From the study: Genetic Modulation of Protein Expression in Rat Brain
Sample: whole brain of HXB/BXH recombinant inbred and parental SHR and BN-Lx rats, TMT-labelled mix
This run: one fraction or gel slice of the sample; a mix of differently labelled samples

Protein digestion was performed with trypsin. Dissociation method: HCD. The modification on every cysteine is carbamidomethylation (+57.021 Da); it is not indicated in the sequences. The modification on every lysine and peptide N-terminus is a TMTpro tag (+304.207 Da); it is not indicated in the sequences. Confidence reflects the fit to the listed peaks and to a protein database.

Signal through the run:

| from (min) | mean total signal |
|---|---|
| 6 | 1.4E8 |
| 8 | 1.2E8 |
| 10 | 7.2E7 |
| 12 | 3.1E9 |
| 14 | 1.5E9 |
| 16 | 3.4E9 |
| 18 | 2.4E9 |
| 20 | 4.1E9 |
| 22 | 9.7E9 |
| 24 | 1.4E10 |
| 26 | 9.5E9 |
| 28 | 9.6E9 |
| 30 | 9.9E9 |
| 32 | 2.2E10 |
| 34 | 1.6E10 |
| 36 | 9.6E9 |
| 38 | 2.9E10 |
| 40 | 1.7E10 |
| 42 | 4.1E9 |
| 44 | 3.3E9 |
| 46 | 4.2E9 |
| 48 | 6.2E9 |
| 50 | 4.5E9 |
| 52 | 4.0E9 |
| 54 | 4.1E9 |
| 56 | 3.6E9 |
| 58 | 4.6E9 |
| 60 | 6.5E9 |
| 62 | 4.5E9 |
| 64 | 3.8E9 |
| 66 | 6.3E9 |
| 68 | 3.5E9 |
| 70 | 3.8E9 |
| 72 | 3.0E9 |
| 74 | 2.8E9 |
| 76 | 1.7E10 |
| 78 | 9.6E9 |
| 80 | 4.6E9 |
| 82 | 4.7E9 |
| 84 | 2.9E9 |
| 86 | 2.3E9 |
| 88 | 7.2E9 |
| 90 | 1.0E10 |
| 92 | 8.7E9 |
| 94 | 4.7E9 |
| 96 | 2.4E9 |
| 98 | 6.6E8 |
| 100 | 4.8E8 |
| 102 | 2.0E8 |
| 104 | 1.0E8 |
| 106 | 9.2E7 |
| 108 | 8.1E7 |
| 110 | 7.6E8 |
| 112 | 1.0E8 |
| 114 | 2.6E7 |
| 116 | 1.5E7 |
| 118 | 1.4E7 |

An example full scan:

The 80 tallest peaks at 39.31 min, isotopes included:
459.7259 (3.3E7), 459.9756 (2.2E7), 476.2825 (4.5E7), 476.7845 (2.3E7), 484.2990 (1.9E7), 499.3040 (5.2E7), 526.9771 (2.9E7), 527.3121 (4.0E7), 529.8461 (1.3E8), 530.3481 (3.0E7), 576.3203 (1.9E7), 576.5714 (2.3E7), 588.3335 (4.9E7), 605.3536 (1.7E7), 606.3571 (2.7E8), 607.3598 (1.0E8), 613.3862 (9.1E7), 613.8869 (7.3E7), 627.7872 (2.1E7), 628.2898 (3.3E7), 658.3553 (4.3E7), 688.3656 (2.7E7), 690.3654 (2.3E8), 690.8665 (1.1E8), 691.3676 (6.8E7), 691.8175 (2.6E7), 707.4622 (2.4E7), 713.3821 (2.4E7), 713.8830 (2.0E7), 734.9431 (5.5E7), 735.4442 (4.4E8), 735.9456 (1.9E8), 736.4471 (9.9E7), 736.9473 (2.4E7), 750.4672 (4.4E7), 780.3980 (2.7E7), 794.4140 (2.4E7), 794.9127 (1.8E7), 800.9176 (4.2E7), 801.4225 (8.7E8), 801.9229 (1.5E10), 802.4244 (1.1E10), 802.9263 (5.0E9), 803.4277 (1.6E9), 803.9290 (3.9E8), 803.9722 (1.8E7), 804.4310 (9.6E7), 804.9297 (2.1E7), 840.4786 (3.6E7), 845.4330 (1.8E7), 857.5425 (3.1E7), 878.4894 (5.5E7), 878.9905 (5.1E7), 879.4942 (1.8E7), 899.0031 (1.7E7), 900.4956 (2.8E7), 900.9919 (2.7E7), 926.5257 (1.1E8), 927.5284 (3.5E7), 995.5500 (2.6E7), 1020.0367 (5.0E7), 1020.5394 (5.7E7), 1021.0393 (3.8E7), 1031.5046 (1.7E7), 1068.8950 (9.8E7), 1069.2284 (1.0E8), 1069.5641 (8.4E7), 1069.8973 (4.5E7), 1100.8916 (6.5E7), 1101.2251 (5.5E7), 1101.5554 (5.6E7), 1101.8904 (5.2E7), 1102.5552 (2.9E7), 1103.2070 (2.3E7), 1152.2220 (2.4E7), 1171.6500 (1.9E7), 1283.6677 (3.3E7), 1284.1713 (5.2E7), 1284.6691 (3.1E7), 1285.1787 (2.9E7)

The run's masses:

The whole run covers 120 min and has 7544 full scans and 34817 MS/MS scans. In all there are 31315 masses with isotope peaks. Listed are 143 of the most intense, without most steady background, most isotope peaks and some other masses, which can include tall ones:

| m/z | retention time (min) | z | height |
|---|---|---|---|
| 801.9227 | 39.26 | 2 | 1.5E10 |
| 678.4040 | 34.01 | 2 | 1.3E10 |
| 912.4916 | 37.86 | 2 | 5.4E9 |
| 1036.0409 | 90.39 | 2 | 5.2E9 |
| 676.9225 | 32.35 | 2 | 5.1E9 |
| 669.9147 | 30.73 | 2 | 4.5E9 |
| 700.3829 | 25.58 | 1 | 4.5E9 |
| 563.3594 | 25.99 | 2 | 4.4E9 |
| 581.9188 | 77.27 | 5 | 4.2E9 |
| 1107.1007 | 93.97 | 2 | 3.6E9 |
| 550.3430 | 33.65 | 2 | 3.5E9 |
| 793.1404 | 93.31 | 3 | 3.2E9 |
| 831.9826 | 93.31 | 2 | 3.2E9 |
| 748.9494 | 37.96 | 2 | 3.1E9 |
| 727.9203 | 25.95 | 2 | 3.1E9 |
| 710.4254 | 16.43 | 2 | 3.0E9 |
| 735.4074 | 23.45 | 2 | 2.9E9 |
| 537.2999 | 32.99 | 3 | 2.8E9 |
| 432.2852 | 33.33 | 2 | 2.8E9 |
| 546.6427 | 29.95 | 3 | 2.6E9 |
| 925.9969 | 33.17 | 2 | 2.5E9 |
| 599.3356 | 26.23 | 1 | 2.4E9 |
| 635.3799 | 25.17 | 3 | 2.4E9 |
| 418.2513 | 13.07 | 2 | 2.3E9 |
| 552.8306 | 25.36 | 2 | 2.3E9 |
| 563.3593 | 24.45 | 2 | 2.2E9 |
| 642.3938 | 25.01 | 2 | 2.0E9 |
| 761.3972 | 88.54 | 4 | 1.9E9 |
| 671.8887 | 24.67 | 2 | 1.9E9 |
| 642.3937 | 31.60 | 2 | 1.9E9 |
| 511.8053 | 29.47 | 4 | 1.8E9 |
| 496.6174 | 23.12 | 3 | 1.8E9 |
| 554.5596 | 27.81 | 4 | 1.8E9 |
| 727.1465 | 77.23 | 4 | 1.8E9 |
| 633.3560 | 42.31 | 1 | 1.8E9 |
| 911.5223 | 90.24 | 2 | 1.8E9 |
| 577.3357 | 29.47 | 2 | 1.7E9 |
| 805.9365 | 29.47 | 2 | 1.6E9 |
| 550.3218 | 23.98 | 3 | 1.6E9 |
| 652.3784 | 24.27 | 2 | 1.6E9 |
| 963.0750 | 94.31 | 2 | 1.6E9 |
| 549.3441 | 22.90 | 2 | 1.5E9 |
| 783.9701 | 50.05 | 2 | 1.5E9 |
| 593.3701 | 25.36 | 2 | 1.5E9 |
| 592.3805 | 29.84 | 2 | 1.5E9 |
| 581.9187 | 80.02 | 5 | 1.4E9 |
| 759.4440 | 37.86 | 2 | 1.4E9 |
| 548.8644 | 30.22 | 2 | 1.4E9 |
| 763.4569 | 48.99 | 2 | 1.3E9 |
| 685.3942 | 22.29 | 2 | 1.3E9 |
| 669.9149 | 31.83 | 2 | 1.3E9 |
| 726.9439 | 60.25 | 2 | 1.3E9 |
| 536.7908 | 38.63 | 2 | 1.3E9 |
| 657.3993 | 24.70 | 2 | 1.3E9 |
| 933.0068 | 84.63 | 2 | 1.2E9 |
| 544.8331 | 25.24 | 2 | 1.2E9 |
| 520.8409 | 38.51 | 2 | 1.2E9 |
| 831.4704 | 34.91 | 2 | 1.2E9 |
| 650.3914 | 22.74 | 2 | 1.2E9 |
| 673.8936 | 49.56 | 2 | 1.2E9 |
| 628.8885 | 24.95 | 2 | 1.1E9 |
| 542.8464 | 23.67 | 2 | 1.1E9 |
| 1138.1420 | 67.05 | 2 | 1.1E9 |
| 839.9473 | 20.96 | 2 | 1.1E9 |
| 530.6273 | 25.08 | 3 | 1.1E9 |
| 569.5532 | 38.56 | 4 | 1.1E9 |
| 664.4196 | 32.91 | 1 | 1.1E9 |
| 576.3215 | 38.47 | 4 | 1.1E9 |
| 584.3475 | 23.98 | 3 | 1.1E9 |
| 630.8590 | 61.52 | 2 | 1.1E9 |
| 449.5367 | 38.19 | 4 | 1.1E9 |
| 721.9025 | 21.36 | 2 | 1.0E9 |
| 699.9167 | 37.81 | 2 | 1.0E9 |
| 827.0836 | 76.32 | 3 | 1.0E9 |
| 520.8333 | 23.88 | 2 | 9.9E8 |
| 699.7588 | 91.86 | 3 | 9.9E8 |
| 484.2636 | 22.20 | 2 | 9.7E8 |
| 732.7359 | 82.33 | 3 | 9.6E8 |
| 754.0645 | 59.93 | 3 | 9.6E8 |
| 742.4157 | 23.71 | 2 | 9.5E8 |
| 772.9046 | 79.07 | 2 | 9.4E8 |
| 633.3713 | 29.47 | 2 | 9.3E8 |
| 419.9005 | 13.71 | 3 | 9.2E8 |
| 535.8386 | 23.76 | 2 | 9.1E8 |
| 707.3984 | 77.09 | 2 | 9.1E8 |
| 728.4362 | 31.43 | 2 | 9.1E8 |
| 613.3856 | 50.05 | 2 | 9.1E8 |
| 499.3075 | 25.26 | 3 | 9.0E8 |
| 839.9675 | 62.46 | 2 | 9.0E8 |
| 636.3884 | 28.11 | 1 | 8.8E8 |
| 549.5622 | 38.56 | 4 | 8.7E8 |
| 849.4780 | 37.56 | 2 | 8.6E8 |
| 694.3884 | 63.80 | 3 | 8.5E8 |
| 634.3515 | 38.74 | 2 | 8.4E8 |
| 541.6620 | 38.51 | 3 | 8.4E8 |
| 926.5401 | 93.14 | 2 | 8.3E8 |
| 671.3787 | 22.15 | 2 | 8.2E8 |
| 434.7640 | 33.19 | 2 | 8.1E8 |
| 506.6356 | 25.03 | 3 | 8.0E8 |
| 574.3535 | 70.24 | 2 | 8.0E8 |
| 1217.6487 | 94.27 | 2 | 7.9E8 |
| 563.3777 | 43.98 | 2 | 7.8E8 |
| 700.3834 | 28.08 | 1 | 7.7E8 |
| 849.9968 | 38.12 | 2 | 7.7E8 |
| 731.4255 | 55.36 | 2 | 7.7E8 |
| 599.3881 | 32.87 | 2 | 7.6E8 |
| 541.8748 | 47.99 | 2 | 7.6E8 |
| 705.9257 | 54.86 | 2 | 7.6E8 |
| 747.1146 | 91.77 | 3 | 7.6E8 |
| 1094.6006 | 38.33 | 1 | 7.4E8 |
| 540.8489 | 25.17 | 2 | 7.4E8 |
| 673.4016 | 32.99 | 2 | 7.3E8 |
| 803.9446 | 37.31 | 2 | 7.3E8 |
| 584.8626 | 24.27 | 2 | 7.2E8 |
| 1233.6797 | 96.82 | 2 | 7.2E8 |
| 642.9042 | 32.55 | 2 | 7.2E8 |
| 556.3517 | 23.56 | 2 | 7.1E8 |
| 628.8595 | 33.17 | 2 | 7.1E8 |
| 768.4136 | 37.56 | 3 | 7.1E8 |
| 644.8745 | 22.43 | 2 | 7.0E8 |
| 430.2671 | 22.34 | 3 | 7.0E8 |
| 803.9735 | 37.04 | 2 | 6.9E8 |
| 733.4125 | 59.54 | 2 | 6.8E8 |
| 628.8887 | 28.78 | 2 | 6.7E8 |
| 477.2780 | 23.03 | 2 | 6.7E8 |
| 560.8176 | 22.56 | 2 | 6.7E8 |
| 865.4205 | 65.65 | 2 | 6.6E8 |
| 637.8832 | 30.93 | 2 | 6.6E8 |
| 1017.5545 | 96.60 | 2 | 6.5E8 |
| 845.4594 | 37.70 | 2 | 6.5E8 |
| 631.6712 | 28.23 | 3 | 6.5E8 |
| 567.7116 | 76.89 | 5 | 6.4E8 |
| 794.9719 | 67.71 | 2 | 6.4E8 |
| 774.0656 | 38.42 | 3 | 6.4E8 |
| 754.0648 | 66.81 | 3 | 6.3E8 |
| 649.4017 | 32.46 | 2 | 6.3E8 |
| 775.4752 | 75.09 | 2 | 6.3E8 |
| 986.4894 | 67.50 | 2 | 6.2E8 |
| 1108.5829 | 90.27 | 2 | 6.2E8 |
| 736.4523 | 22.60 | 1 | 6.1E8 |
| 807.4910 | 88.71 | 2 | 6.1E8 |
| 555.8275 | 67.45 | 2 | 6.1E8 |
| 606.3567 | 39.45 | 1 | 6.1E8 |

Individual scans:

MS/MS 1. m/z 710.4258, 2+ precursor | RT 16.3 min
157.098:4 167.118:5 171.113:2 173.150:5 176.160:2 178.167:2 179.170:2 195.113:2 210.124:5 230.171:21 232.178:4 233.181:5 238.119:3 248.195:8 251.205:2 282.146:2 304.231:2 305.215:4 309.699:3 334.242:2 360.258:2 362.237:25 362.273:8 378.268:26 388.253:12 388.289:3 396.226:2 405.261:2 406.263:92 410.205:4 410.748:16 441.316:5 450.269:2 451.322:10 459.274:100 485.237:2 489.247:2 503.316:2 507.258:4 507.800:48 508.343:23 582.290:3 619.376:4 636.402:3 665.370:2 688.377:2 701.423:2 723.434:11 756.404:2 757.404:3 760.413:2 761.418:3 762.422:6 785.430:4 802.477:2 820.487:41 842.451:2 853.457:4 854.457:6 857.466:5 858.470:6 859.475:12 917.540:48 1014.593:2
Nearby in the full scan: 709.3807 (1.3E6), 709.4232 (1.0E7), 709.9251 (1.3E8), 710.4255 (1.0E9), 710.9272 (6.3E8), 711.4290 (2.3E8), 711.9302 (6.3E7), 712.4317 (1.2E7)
Candidate peptides:
1. TPPPSQGK | confident, 99%
From: Myelin basic protein (Mbp, P02688)
Fragment matches:
157.098 4 n/a
167.118 5 internal PP-CO
171.113 2 n/a
173.150 5 n/a
176.160 2 n/a
178.167 2 n/a
179.170 2 n/a
195.113 2 internal PP
210.124 5 n/a
230.171 21 n/a
232.178 4 n/a
233.181 5 n/a
238.119 3 n/a
248.195 8 n/a
251.205 2 n/a
282.146 2 internal PPS
304.231 2 n/a
305.215 4 whole tag
309.699 3 n/a
334.242 2 n/a
360.258 2 n/a
362.237 25 n/a
362.273 8 n/a
378.268 26 a1
388.253 12 n/a
388.289 3 n/a
396.226 2 n/a
405.261 2 n/a
406.263 92 b1
410.205 4 internal PPSQ
410.748 16 y5 2+
441.316 5 n/a
450.269 2 y6-H2O 2+
451.322 10 y1
459.274 100 y6 2+
485.237 2 n/a
489.247 2 n/a
503.316 2 b2
507.258 4 internal PPPSQ
507.800 48 y7 2+
508.343 23 y2
582.290 3 n/a
619.376 4 y3-NH3
636.402 3 y3
665.370 2 n/a
688.377 2 n/a
701.423 2 prec-H2O 2+
723.434 11 y4
756.404 2 n/a
757.404 3 n/a
760.413 2 n/a
761.418 3 n/a
762.422 6 n/a
785.430 4 n/a
802.477 2 y5-H2O
820.487 41 y5
842.451 2 n/a
853.457 4 n/a
854.457 6 n/a
857.466 5 n/a
858.470 6 n/a
859.475 12 n/a
917.540 48 y6
1014.593 2 y7

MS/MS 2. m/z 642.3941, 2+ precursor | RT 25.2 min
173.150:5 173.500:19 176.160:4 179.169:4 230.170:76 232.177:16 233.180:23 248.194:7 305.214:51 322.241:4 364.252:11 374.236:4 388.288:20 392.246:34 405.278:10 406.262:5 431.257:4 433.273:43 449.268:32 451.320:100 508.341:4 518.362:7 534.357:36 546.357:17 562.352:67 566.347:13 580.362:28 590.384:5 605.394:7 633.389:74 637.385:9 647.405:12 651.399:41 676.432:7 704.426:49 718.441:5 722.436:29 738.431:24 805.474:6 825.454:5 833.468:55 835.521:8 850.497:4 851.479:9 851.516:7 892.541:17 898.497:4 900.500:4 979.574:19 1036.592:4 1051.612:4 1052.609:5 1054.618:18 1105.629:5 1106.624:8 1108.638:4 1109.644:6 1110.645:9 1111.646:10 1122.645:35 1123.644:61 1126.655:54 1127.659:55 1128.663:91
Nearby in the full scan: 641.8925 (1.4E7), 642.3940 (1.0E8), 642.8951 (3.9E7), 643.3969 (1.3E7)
Candidate peptides:
1. SGLAAEK | confident, 98%
From: Cytoskeleton-associated protein 5 (Ckap5, A0A8I6ALB1)
Fragment matches:
173.150 5 n/a
173.500 19 n/a
176.160 4 n/a
179.169 4 n/a
230.170 76 n/a
232.177 16 n/a
233.180 23 n/a
248.194 7 n/a
305.214 51 whole tag
322.241 4 n/a
364.252 11 a1
374.236 4 n/a
388.288 20 n/a
392.246 34 b1
405.278 10 n/a
406.262 5 n/a
431.257 4 b2-H2O
433.273 43 n/a
449.268 32 b2
451.320 100 y1
508.341 4 n/a
518.362 7 n/a
534.357 36 a3
546.357 17 n/a
562.352 67 b3
566.347 13 n/a
580.362 28 y2
590.384 5 n/a
605.394 7 a4
633.389 74 b4
637.385 9 n/a
647.405 12 n/a
651.399 41 y3
676.432 7 a5
704.426 49 b5
718.441 5 n/a
722.436 29 y4
738.431 24 n/a
805.474 6 a6
825.454 5 n/a
833.468 55 b6
835.521 8 y5
850.497 4 n/a
851.479 9 n/a
851.516 7 n/a
892.541 17 y6
898.497 4 n/a
900.500 4 n/a
979.574 19 n/a
1036.592 4 n/a
1051.612 4 n/a
1052.609 5 n/a
1054.618 18 n/a
1105.629 5 n/a
1106.624 8 n/a
1108.638 4 n/a
1109.644 6 n/a
1110.645 9 n/a
1111.646 10 n/a
1122.645 35 n/a
1123.644 61 n/a
1126.655 54 n/a
1127.659 55 n/a
1128.663 91 n/a

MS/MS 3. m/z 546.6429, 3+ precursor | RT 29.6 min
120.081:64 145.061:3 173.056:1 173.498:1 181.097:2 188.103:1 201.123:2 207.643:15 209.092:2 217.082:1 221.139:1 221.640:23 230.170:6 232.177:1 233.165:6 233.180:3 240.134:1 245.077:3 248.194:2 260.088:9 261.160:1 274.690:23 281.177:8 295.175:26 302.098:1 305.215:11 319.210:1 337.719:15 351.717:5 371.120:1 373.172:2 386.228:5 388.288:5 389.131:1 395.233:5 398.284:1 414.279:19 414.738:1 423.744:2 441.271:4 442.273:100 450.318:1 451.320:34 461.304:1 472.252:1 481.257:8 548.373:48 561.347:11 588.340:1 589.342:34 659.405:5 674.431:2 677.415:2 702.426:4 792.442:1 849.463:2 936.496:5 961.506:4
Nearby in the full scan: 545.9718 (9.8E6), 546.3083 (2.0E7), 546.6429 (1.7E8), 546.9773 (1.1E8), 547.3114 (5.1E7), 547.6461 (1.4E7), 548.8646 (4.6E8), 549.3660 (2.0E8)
Candidate peptides:
1. HFISGDEPK | confident, 99%
From: 2',3'-cyclic-nucleotide 3'-phosphodiesterase (Cnp, P13233)
Fragment matches:
120.081 64 immonium F
145.061 3 internal SG
173.056 1 internal GD
173.498 1 n/a
181.097 2 n/a
188.103 1 n/a
201.123 2 internal IS
207.643 15 n/a
209.092 2 n/a
217.082 1 internal DE-CO
221.139 1 n/a
221.640 23 b1 2+
230.170 6 n/a
232.177 1 n/a
233.165 6 internal FI-CO
233.180 3 n/a
240.134 1 n/a
245.077 3 internal DE
248.194 2 n/a
260.088 9 internal SGD
261.160 1 internal FI
274.690 23 y2 2+
281.177 8 n/a
295.175 26 b2 2+
302.098 1 internal GDE
305.215 11 whole tag
319.210 1 n/a
337.719 15 n/a
351.717 5 b3 2+
371.120 1 n/a
373.172 2 internal ISGD
386.228 5 b4-H2O 2+
388.288 5 n/a
389.131 1 internal SGDE
395.233 5 b4 2+
398.284 1 n/a
414.279 19 a1
414.738 1 b5-H2O 2+
423.744 2 b5 2+
441.271 4 n/a
442.273 100 b1
450.318 1 n/a
451.320 34 y1
461.304 1 n/a
472.252 1 b6-H2O 2+
481.257 8 b6 2+
548.373 48 y2
561.347 11 a2
588.340 1 n/a
589.342 34 b2
659.405 5 y3-H2O
674.431 2 a3
677.415 2 y3
702.426 4 b3
792.442 1 y4
849.463 2 y5
936.496 5 y6
961.506 4 b6

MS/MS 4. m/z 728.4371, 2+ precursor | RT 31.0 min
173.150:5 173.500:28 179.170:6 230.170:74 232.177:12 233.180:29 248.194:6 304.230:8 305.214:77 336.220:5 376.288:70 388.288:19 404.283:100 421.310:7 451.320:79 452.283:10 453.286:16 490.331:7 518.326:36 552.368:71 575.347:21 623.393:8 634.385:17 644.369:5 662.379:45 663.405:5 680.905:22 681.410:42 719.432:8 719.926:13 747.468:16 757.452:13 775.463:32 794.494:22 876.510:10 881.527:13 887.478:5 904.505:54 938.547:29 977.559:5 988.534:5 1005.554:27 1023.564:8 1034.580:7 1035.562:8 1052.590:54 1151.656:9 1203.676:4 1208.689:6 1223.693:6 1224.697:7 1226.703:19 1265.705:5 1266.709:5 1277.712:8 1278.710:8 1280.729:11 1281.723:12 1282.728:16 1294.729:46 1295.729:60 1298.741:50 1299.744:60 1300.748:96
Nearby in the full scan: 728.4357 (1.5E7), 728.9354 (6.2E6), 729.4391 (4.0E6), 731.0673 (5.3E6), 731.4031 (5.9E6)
Candidate peptides:
1. VNGSLETK | confident, 99%
From: Non-selective voltage-gated ion channel VDAC1 (Vdac1, Q9Z2L0)
Fragment matches:
173.150 5 n/a
173.500 28 n/a
179.170 6 n/a
230.170 74 n/a
232.177 12 n/a
233.180 29 n/a
248.194 6 n/a
304.230 8 n/a
305.214 77 whole tag
336.220 5 n/a
376.288 70 a1
388.288 19 n/a
404.283 100 b1
421.310 7 n/a
451.320 79 y1
452.283 10 n/a
453.286 16 n/a
490.331 7 a2
518.326 36 b2
552.368 71 y2
575.347 21 b3
623.393 8 n/a
634.385 17 a4
644.369 5 b4-H2O
662.379 45 b4
663.405 5 y3-H2O
680.905 22 n/a
681.410 42 y3
719.432 8 prec-H2O 2+
719.926 13 prec-NH3 2+
747.468 16 a5
757.452 13 b5-H2O
775.463 32 b5
794.494 22 y4
876.510 10 a6
881.527 13 y5
887.478 5 b6-NH3
904.505 54 b6
938.547 29 y6
977.559 5 a7
988.534 5 b7-NH3
1005.554 27 b7
1023.564 8 n/a
1034.580 7 y7-H2O
1035.562 8 y7-NH3
1052.590 54 y7
1151.656 9 n/a
1203.676 4 n/a
1208.689 6 n/a
1223.693 6 n/a
1224.697 7 n/a
1226.703 19 n/a
1265.705 5 n/a
1266.709 5 n/a
1277.712 8 n/a
1278.710 8 n/a
1280.729 11 n/a
1281.723 12 n/a
1282.728 16 n/a
1294.729 46 n/a
1295.729 60 n/a
1298.741 50 n/a
1299.744 60 n/a
1300.748 96 n/a

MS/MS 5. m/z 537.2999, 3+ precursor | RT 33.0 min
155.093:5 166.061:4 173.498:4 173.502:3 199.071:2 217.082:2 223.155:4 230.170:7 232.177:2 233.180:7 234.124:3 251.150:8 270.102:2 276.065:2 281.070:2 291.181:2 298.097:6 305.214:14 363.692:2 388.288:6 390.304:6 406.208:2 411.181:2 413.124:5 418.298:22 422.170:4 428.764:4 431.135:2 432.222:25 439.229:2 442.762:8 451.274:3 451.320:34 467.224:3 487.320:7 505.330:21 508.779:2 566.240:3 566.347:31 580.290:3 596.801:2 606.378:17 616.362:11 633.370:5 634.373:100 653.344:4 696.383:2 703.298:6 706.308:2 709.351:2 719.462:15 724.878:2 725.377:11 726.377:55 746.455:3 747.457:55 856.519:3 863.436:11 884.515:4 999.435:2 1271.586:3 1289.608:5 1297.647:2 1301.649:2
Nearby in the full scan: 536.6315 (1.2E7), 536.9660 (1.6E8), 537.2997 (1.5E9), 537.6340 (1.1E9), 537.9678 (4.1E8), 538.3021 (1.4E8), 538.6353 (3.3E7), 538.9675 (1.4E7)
Candidate peptides:
1. LSELHCDK | confident, 99%
From: Hemoglobin subunit beta-1 (Hbb, P02091) (or a close relative)
Fragment matches:
155.093 5 n/a
166.061 4 n/a
173.498 4 n/a
173.502 3 n/a
199.071 2 internal SE-H2O
217.082 2 internal SE
223.155 4 internal LH-CO
230.170 7 n/a
232.177 2 n/a
233.180 7 n/a
234.124 3 n/a
251.150 8 internal LH
270.102 2 internal HC-CO
276.065 2 internal CD
281.070 2 n/a
291.181 2 n/a
298.097 6 internal HC
305.214 14 whole tag
363.692 2 y3 2+
388.288 6 n/a
390.304 6 a1
406.208 2 n/a
411.181 2 internal LHC
413.124 5 internal HCD
418.298 22 b1
422.170 4 n/a
428.764 4 n/a
431.135 2 n/a
432.222 25 y4 2+
439.229 2 n/a
442.762 8 b5 2+
451.274 3 n/a
451.320 34 y1
467.224 3 internal SELH
487.320 7 b2-H2O
505.330 21 b2
508.779 2 n/a
566.240 3 n/a
566.347 31 y2
580.290 3 b7 2+
596.801 2 y7 2+
606.378 17 a3
616.362 11 b3-H2O
633.370 5 n/a
634.373 100 b3
653.344 4 n/a
696.383 2 n/a
703.298 6 n/a
706.308 2 n/a
709.351 2 y3-NH3
719.462 15 a4
724.878 2 n/a
725.377 11 n/a
726.377 55 y3
746.455 3 n/a
747.457 55 b4
856.519 3 a5
863.436 11 y4
884.515 4 b5
999.435 2 n/a
1271.586 3 n/a
1289.608 5 n/a
1297.647 2 n/a
1301.649 2 n/a

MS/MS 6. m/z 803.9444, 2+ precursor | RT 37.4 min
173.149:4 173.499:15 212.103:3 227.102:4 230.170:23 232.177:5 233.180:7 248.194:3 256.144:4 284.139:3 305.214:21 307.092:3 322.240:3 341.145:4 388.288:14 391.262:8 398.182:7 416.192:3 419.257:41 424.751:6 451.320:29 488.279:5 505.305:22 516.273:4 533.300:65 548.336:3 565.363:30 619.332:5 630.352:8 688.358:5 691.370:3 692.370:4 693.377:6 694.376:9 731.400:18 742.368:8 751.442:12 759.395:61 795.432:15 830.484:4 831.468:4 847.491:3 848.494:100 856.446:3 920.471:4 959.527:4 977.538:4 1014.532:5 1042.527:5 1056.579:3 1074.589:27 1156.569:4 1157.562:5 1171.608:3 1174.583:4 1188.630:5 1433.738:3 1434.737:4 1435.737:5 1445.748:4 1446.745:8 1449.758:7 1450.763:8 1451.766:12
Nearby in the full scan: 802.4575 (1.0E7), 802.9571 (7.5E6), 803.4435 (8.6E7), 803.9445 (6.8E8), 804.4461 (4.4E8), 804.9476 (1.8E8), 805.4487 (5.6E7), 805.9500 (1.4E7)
Candidate peptides:
1. NNPEPWNK | confident, 99%
From: Cytochrome c oxidase subunit NDUFA4 (Ndufa4, A6IDY9)
Fragment matches:
173.149 4 n/a
173.499 15 n/a
212.103 3 internal NP
227.102 4 internal PE
230.170 23 n/a
232.177 5 n/a
233.180 7 n/a
248.194 3 n/a
256.144 4 internal PW-CO
284.139 3 internal PW
305.214 21 whole tag
307.092 3 n/a
322.240 3 n/a
341.145 4 internal NPE
388.288 14 n/a
391.262 8 a1
398.182 7 internal PWN
416.192 3 n/a
419.257 41 b1
424.751 6 y4 2+
451.320 29 y1
488.279 5 n/a
505.305 22 a2
516.273 4 b2-NH3
533.300 65 b2
548.336 3 y2-NH3
565.363 30 y2
619.332 5 n/a
630.352 8 b3
688.358 5 n/a
691.370 3 n/a
692.370 4 n/a
693.377 6 n/a
694.376 9 n/a
731.400 18 a4
742.368 8 b4-NH3
751.442 12 y3
759.395 61 b4
795.432 15 prec-NH3 2+
830.484 4 y4-H2O
831.468 4 y4-NH3
847.491 3 n/a
848.494 100 y4
856.446 3 b5
920.471 4 n/a
959.527 4 y5-H2O
977.538 4 y5
1014.532 5 a6
1042.527 5 b6
1056.579 3 y6-H2O
1074.589 27 y6
1156.569 4 b7
1157.562 5 n/a
1171.608 3 y7-NH3
1174.583 4 n/a
1188.630 5 y7
1433.738 3 n/a
1434.737 4 n/a
1435.737 5 n/a
1445.748 4 n/a
1446.745 8 n/a
1449.758 7 n/a
1450.763 8 n/a
1451.766 12 n/a

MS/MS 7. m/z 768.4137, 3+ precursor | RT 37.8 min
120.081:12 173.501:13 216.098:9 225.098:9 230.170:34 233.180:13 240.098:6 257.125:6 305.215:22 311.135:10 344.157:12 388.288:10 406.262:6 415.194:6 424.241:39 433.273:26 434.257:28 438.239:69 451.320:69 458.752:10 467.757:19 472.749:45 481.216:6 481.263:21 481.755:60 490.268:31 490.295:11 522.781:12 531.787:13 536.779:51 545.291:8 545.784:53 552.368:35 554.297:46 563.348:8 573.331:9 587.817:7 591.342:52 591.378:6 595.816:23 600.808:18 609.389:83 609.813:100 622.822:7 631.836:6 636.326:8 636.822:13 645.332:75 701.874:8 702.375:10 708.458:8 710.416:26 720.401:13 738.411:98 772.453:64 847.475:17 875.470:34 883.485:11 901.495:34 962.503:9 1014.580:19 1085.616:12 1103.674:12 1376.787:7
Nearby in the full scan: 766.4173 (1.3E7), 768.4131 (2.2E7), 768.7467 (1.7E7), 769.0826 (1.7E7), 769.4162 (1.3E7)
Candidate peptides:
1. QGTFHSQQALEYGTK | confident, 99%
From: Succinate--CoA ligase [ADP/GDP-forming] subunit alpha, mitochondrial (Suclg1, P13086)
Fragment matches:
120.081 12 immonium F
173.501 13 n/a
216.098 9 internal SQ
225.098 9 internal HS
230.170 34 n/a
233.180 13 n/a
240.098 6 n/a
257.125 6 internal QQ
305.215 22 whole tag
311.135 10 n/a
344.157 12 internal SQQ
388.288 10 n/a
406.262 6 n/a
415.194 6 internal SQQA
424.241 39 n/a
433.273 26 b1
434.257 28 n/a
438.239 69 b5 2+
451.320 69 y1
458.752 10 n/a
467.757 19 n/a
472.749 45 b6-H2O 2+
481.216 6 internal HSQQ
481.263 21 n/a
481.755 60 b6 2+
490.268 31 n/a
490.295 11 b2
522.781 12 n/a
531.787 13 n/a
536.779 51 b7-H2O 2+
545.291 8 n/a
545.784 53 b7 2+
552.368 35 y2
554.297 46 n/a
563.348 8 a3
573.331 9 b3-H2O
587.817 7 n/a
591.342 52 b3
591.378 6 y3-H2O
595.816 23 n/a
600.808 18 b8-H2O 2+
609.389 83 y3
609.813 100 b8 2+
622.822 7 n/a
631.836 6 n/a
636.326 8 b9-H2O 2+
636.822 13 b9-NH3 2+
645.332 75 b9 2+
701.874 8 b10 2+
702.375 10 b10 2+ M+1
708.458 8 n/a
710.416 26 a4
720.401 13 b4-H2O
738.411 98 b4
772.453 64 y4
847.475 17 a5
875.470 34 b5
883.485 11 y5-H2O
901.495 34 y5
962.503 9 b6
1014.580 19 y6
1085.616 12 y7
1103.674 12 n/a
1376.787 7 n/a

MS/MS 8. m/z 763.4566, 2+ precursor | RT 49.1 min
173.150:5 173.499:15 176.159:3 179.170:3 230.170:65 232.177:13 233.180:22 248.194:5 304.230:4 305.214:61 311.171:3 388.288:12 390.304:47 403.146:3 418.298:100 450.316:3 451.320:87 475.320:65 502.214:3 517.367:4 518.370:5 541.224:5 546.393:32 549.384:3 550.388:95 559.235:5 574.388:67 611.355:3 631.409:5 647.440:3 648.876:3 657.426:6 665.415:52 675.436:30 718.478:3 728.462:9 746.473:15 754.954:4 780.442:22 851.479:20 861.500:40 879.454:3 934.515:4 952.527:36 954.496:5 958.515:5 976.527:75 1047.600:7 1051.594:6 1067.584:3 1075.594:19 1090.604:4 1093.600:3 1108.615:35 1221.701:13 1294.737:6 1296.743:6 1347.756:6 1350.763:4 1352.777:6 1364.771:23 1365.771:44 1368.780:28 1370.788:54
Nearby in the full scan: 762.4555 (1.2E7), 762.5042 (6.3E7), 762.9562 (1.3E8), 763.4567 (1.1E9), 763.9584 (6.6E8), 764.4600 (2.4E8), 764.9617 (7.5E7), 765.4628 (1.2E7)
Candidate peptides:
1. LGVTADDVK | confident, 99%
From: Malate dehydrogenase, cytoplasmic (Mdh1, O88989)
Fragment matches:
173.150 5 n/a
173.499 15 n/a
176.159 3 n/a
179.170 3 n/a
230.170 65 n/a
232.177 13 n/a
233.180 22 n/a
248.194 5 n/a
304.230 4 n/a
305.214 61 whole tag
311.171 3 n/a
388.288 12 n/a
390.304 47 a1
403.146 3 internal TADD
418.298 100 b1
450.316 3 n/a
451.320 87 y1
475.320 65 b2
502.214 3 n/a
517.367 4 n/a
518.370 5 n/a
541.224 5 n/a
546.393 32 a3
549.384 3 n/a
550.388 95 y2
559.235 5 n/a
574.388 67 b3
611.355 3 n/a
631.409 5 n/a
647.440 3 a4
648.876 3 n/a
657.426 6 b4-H2O
665.415 52 y3
675.436 30 b4
718.478 3 a5
728.462 9 b5-H2O
746.473 15 b5
754.954 4 n/a
780.442 22 y4
851.479 20 y5
861.500 40 b6
879.454 3 n/a
934.515 4 y6-H2O
952.527 36 y6
954.496 5 n/a
958.515 5 b7-H2O
976.527 75 b7
1047.600 7 a8
1051.594 6 y7
1067.584 3 n/a
1075.594 19 b8
1090.604 4 y8-H2O
1093.600 3 n/a
1108.615 35 y8
1221.701 13 n/a
1294.737 6 n/a
1296.743 6 n/a
1347.756 6 n/a
1350.763 4 n/a
1352.777 6 n/a
1364.771 23 n/a
1365.771 44 n/a
1368.780 28 n/a
1370.788 54 n/a

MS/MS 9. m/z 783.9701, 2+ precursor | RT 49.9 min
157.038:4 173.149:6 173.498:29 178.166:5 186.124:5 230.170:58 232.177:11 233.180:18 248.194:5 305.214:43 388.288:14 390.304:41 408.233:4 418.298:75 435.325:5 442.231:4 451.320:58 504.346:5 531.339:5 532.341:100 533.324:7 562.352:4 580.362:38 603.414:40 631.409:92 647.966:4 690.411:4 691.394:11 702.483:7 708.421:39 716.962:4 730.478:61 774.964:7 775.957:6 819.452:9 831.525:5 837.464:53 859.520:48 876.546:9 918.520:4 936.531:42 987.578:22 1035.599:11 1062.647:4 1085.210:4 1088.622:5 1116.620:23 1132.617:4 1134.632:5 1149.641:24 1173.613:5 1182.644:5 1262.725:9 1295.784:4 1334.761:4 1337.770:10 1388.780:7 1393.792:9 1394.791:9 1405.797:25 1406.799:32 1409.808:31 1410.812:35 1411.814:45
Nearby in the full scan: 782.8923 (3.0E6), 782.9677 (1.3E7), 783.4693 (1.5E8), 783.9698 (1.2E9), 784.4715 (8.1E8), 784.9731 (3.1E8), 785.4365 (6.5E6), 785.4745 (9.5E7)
Candidate peptides:
1. LNVVEQEK | confident, 99%
From: Alpha-enolase (Eno1, P04764)
Fragment matches:
157.038 4 n/a
173.149 6 n/a
173.498 29 n/a
178.166 5 n/a
186.124 5 n/a
230.170 58 n/a
232.177 11 n/a
233.180 18 n/a
248.194 5 n/a
305.214 43 whole tag
388.288 14 n/a
390.304 41 a1
408.233 4 n/a
418.298 75 b1
435.325 5 n/a
442.231 4 internal NVVE
451.320 58 y1
504.346 5 a2
531.339 5 n/a
532.341 100 b2
533.324 7 n/a
562.352 4 y2-H2O
580.362 38 y2
603.414 40 a3
631.409 92 b3
647.966 4 n/a
690.411 4 y3-H2O
691.394 11 y3-NH3
702.483 7 a4
708.421 39 y3
716.962 4 n/a
730.478 61 b4
774.964 7 prec-H2O 2+
775.957 6 n/a
819.452 9 y4-H2O
831.525 5 a5
837.464 53 y4
859.520 48 b5
876.546 9 n/a
918.520 4 y5-H2O
936.531 42 y5
987.578 22 b6
1035.599 11 y6
1062.647 4 n/a
1085.210 4 n/a
1088.622 5 a7
1116.620 23 b7
1132.617 4 y7-NH3
1134.632 5 n/a
1149.641 24 y7
1173.613 5 n/a
1182.644 5 n/a
1262.725 9 n/a
1295.784 4 n/a
1334.761 4 n/a
1337.770 10 n/a
1388.780 7 n/a
1393.792 9 n/a
1394.791 9 n/a
1405.797 25 n/a
1406.799 32 n/a
1409.808 31 n/a
1410.812 35 n/a
1411.814 45 n/a

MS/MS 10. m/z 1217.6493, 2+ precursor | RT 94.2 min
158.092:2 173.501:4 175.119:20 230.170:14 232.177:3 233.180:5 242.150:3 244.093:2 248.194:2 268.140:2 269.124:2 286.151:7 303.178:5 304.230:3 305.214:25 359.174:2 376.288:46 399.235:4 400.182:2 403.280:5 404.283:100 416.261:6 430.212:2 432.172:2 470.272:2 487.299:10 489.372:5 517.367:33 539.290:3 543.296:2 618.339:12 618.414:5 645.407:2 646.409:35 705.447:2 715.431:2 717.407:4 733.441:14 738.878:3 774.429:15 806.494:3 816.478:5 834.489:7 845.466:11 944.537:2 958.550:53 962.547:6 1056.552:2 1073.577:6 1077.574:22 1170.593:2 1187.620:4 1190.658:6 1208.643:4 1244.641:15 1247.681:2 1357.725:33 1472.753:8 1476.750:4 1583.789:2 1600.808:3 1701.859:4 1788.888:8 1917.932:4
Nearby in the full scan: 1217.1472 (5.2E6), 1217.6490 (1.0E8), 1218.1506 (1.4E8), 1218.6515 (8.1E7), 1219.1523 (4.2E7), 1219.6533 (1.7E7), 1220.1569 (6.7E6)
Candidate peptides:
1. VIESTQDLGNDLAGVMALQR | confident, 99%
From: Spectrin beta chain (Sptbn1, A6JQC5)
Fragment matches:
158.092 2 y1-NH3
173.501 4 n/a
175.119 20 y1
230.170 14 n/a
232.177 3 n/a
233.180 5 n/a
242.150 3 internal LQ
244.093 2 internal QD
248.194 2 n/a
268.140 2 n/a
269.124 2 n/a
286.151 7 y2-NH3
303.178 5 y2
304.230 3 n/a
305.214 25 whole tag
359.174 2 internal AGVM
376.288 46 a1
399.235 4 y3-NH3
400.182 2 internal DLGN
403.280 5 n/a
404.283 100 b1
416.261 6 y3
430.212 2 n/a
432.172 2 internal STQD
470.272 2 y4-NH3
487.299 10 y4
489.372 5 a2
517.367 33 b2
539.290 3 n/a
543.296 2 n/a
618.339 12 y5
618.414 5 a3
645.407 2 n/a
646.409 35 b3
705.447 2 a4
715.431 2 b4-H2O
717.407 4 y6
733.441 14 b4
738.878 3 n/a
774.429 15 y7
806.494 3 a5
816.478 5 b5-H2O
834.489 7 b5
845.466 11 y8
944.537 2 b6-H2O
958.550 53 y9
962.547 6 b6
1056.552 2 y10-NH3
1073.577 6 y10
1077.574 22 b7
1170.593 2 y11-NH3
1187.620 4 y11
1190.658 6 b8
1208.643 4 prec-H2O 2+
1244.641 15 y12
1247.681 2 b9
1357.725 33 y13
1472.753 8 y14
1476.750 4 b11
1583.789 2 y15-NH3
1600.808 3 y15
1701.859 4 y16
1788.888 8 y17
1917.932 4 y18

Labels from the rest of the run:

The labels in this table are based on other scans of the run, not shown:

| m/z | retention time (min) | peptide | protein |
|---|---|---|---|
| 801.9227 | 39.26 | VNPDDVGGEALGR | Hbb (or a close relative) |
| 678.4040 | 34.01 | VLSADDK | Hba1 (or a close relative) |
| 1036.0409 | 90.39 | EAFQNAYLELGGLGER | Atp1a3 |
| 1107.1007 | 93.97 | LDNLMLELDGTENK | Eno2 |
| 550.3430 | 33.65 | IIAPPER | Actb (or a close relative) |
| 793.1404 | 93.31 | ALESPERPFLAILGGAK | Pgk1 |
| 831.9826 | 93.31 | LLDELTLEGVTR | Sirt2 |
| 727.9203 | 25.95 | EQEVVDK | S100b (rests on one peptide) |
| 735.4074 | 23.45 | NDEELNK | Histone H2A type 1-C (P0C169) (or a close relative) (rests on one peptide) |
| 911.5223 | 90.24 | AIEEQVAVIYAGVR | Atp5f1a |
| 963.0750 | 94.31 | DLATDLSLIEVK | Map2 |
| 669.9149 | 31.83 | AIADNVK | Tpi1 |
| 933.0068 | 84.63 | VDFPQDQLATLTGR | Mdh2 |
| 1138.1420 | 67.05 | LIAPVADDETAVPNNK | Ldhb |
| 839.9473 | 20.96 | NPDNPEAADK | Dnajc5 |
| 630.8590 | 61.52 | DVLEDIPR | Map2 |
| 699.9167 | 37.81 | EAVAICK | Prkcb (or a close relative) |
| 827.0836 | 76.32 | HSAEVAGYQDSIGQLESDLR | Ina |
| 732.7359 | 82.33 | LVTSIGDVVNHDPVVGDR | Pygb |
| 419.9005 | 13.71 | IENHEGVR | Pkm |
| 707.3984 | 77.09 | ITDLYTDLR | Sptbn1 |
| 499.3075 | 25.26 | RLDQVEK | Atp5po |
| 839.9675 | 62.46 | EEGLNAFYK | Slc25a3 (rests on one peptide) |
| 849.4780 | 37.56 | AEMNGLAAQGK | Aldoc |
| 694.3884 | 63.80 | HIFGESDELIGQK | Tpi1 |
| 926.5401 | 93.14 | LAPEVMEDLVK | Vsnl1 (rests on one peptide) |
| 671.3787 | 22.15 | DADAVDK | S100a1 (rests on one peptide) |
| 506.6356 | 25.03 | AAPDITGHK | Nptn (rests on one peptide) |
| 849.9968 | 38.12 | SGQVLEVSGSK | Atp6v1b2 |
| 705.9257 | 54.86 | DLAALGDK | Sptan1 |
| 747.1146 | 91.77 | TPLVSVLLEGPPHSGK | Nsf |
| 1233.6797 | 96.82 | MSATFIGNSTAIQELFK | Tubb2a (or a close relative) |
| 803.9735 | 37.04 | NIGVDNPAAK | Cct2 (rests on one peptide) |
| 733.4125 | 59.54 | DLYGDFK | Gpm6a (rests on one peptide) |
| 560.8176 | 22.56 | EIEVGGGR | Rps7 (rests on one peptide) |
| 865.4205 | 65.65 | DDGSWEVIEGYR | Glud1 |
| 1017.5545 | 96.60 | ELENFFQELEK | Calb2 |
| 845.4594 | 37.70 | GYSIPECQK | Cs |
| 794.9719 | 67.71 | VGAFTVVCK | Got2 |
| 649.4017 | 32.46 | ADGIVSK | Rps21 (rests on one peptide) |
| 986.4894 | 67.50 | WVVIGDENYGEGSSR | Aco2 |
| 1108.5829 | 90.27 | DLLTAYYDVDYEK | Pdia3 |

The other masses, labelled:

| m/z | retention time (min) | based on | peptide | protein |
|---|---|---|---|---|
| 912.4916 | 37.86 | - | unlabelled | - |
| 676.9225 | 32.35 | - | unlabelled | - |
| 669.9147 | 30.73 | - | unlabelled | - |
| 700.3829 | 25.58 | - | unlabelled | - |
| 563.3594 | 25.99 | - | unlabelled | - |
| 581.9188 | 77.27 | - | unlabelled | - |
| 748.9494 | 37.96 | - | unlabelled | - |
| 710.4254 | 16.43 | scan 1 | TPPPSQGK | Mbp |
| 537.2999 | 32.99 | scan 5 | LSELHCDK | Hbb (or a close relative) |
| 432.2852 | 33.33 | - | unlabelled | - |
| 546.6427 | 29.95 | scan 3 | HFISGDEPK | Cnp |
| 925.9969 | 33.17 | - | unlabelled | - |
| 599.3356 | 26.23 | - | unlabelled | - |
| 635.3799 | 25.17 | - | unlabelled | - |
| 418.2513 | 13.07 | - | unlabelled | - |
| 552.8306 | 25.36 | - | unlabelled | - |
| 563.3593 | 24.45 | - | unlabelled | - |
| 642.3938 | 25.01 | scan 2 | SGLAAEK | Ckap5 |
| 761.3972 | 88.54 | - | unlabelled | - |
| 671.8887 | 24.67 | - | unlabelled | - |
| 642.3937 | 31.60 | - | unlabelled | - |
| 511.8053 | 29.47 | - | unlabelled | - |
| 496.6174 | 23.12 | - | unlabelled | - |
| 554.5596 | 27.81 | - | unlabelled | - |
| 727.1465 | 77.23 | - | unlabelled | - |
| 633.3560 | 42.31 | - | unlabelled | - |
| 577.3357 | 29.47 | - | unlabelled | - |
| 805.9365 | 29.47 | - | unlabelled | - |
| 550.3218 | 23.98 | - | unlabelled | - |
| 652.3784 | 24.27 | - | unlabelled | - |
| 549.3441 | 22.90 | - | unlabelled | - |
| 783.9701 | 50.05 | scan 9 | LNVVEQEK | Eno1 |
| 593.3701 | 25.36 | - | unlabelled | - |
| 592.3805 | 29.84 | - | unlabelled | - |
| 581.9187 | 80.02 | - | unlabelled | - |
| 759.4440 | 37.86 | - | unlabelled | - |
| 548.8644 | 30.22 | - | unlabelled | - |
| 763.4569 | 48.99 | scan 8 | LGVTADDVK | Mdh1 |
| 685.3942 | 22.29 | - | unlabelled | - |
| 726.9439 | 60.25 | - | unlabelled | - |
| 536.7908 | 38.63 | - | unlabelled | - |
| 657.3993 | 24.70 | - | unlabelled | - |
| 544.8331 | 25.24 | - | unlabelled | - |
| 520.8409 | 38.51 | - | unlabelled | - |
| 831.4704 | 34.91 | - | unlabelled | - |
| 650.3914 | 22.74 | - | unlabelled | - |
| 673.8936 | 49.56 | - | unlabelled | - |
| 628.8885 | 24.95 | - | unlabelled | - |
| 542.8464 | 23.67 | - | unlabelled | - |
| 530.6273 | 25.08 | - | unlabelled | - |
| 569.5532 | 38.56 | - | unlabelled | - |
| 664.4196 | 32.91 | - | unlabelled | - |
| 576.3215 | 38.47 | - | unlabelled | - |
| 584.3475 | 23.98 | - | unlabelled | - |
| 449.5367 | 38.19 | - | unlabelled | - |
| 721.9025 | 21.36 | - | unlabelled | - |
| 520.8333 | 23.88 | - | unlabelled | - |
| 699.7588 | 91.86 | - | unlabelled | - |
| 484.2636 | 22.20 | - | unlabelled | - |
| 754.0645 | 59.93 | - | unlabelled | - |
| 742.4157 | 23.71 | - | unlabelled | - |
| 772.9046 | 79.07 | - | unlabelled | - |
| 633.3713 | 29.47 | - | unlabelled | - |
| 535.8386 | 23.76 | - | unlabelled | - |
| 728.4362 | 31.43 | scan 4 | VNGSLETK | Vdac1 |
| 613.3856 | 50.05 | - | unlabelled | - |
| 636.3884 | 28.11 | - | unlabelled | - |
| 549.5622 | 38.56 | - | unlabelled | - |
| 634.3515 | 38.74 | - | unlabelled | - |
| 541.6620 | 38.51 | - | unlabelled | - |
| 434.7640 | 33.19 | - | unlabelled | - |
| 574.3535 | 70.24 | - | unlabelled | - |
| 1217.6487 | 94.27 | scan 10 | VIESTQDLGNDLAGVMALQR | Sptbn1 |
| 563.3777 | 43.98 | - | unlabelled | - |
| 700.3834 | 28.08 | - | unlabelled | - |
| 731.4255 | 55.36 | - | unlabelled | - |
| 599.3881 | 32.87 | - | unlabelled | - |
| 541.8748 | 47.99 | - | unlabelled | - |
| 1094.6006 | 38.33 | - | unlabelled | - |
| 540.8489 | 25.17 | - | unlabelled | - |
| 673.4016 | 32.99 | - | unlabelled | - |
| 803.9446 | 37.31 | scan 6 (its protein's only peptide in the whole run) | NNPEPWNK | Ndufa4 (rests on one peptide) |
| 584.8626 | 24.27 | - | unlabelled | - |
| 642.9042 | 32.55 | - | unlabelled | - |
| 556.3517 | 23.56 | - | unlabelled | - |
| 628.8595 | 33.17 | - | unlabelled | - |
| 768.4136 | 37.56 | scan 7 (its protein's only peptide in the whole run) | QGTFHSQQALEYGTK | Suclg1 (rests on one peptide) |
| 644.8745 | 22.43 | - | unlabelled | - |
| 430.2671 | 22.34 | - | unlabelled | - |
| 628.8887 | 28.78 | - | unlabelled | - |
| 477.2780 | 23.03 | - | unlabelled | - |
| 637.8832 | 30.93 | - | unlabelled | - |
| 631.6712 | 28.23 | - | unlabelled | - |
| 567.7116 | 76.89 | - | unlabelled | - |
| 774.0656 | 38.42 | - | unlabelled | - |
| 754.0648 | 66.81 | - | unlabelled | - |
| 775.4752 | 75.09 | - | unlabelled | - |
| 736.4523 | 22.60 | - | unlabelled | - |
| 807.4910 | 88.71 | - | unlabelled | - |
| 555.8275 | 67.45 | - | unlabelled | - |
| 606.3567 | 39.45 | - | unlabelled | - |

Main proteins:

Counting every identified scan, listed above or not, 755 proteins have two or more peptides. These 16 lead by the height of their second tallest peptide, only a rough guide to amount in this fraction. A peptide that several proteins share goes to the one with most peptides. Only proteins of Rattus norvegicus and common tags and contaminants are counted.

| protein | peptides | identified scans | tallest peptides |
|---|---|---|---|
| Hemoglobin subunit beta-1 (Hbb, P02091) | 4 | 87 | 1.5E10 2.8E9 4.6E8 |
| Microtubule-associated protein 2 (Map2, P15146) | 11 | 39 | 1.6E9 1.1E9 7.2E7 |
| Triosephosphate isomerase (Tpi1, P48500) | 2 | 13 | 1.3E9 8.5E8 |
| Spectrin beta chain (Sptbn1, A6JQC5) | 15 | 55 | 9.1E8 7.9E8 2.9E8 |
| Tubulin beta-2A chain (Tubb2a, P85108) (or a close relative) | 2 | 37 | 3.0E9 7.2E8 |
| Actin, cytoplasmic 1 (Actb, P60711) | 8 | 44 | 3.5E9 5.9E8 7.3E7 |
| Phosphoglycerate kinase 1 (Pgk1, P16617) | 4 | 30 | 3.2E9 5.9E8 4.1E8 |
| ATP synthase F(1) complex subunit alpha, mitochondrial (Atp5f1a, P15999) | 5 | 25 | 1.8E9 4.5E8 5.5E7 |
| Sodium/potassium-transporting ATPase subunit alpha-3 (Atp1a3, P06687) | 8 | 25 | 5.2E9 3.9E8 9.2E7 |
| Glycogen phosphorylase, brain form (Pygb, P53534) | 3 | 19 | 9.6E8 3.8E8 7.6E7 |
| Malate dehydrogenase, mitochondrial (Mdh2, P04636) | 5 | 31 | 1.2E9 3.7E8 2.7E8 |
| Malate dehydrogenase, cytoplasmic (Mdh1, O88989) | 2 | 11 | 1.3E9 3.6E8 |
| Hemoglobin subunit alpha-1/2 (Hba1, P01946) | 5 | 79 | 1.3E10 3.2E8 1.7E8 |
| Aconitate hydratase, mitochondrial (Aco2, Q9ER34) | 8 | 38 | 6.2E8 3.1E8 7.7E7 |
| Myelin basic protein (Mbp, P02688) | 5 | 47 | 3.0E9 3.0E8 9.5E7 |
| Spectrin alpha chain, non-erythrocytic 1 (Sptan1, P16086) | 14 | 37 | 7.6E8 2.6E8 1.9E8 |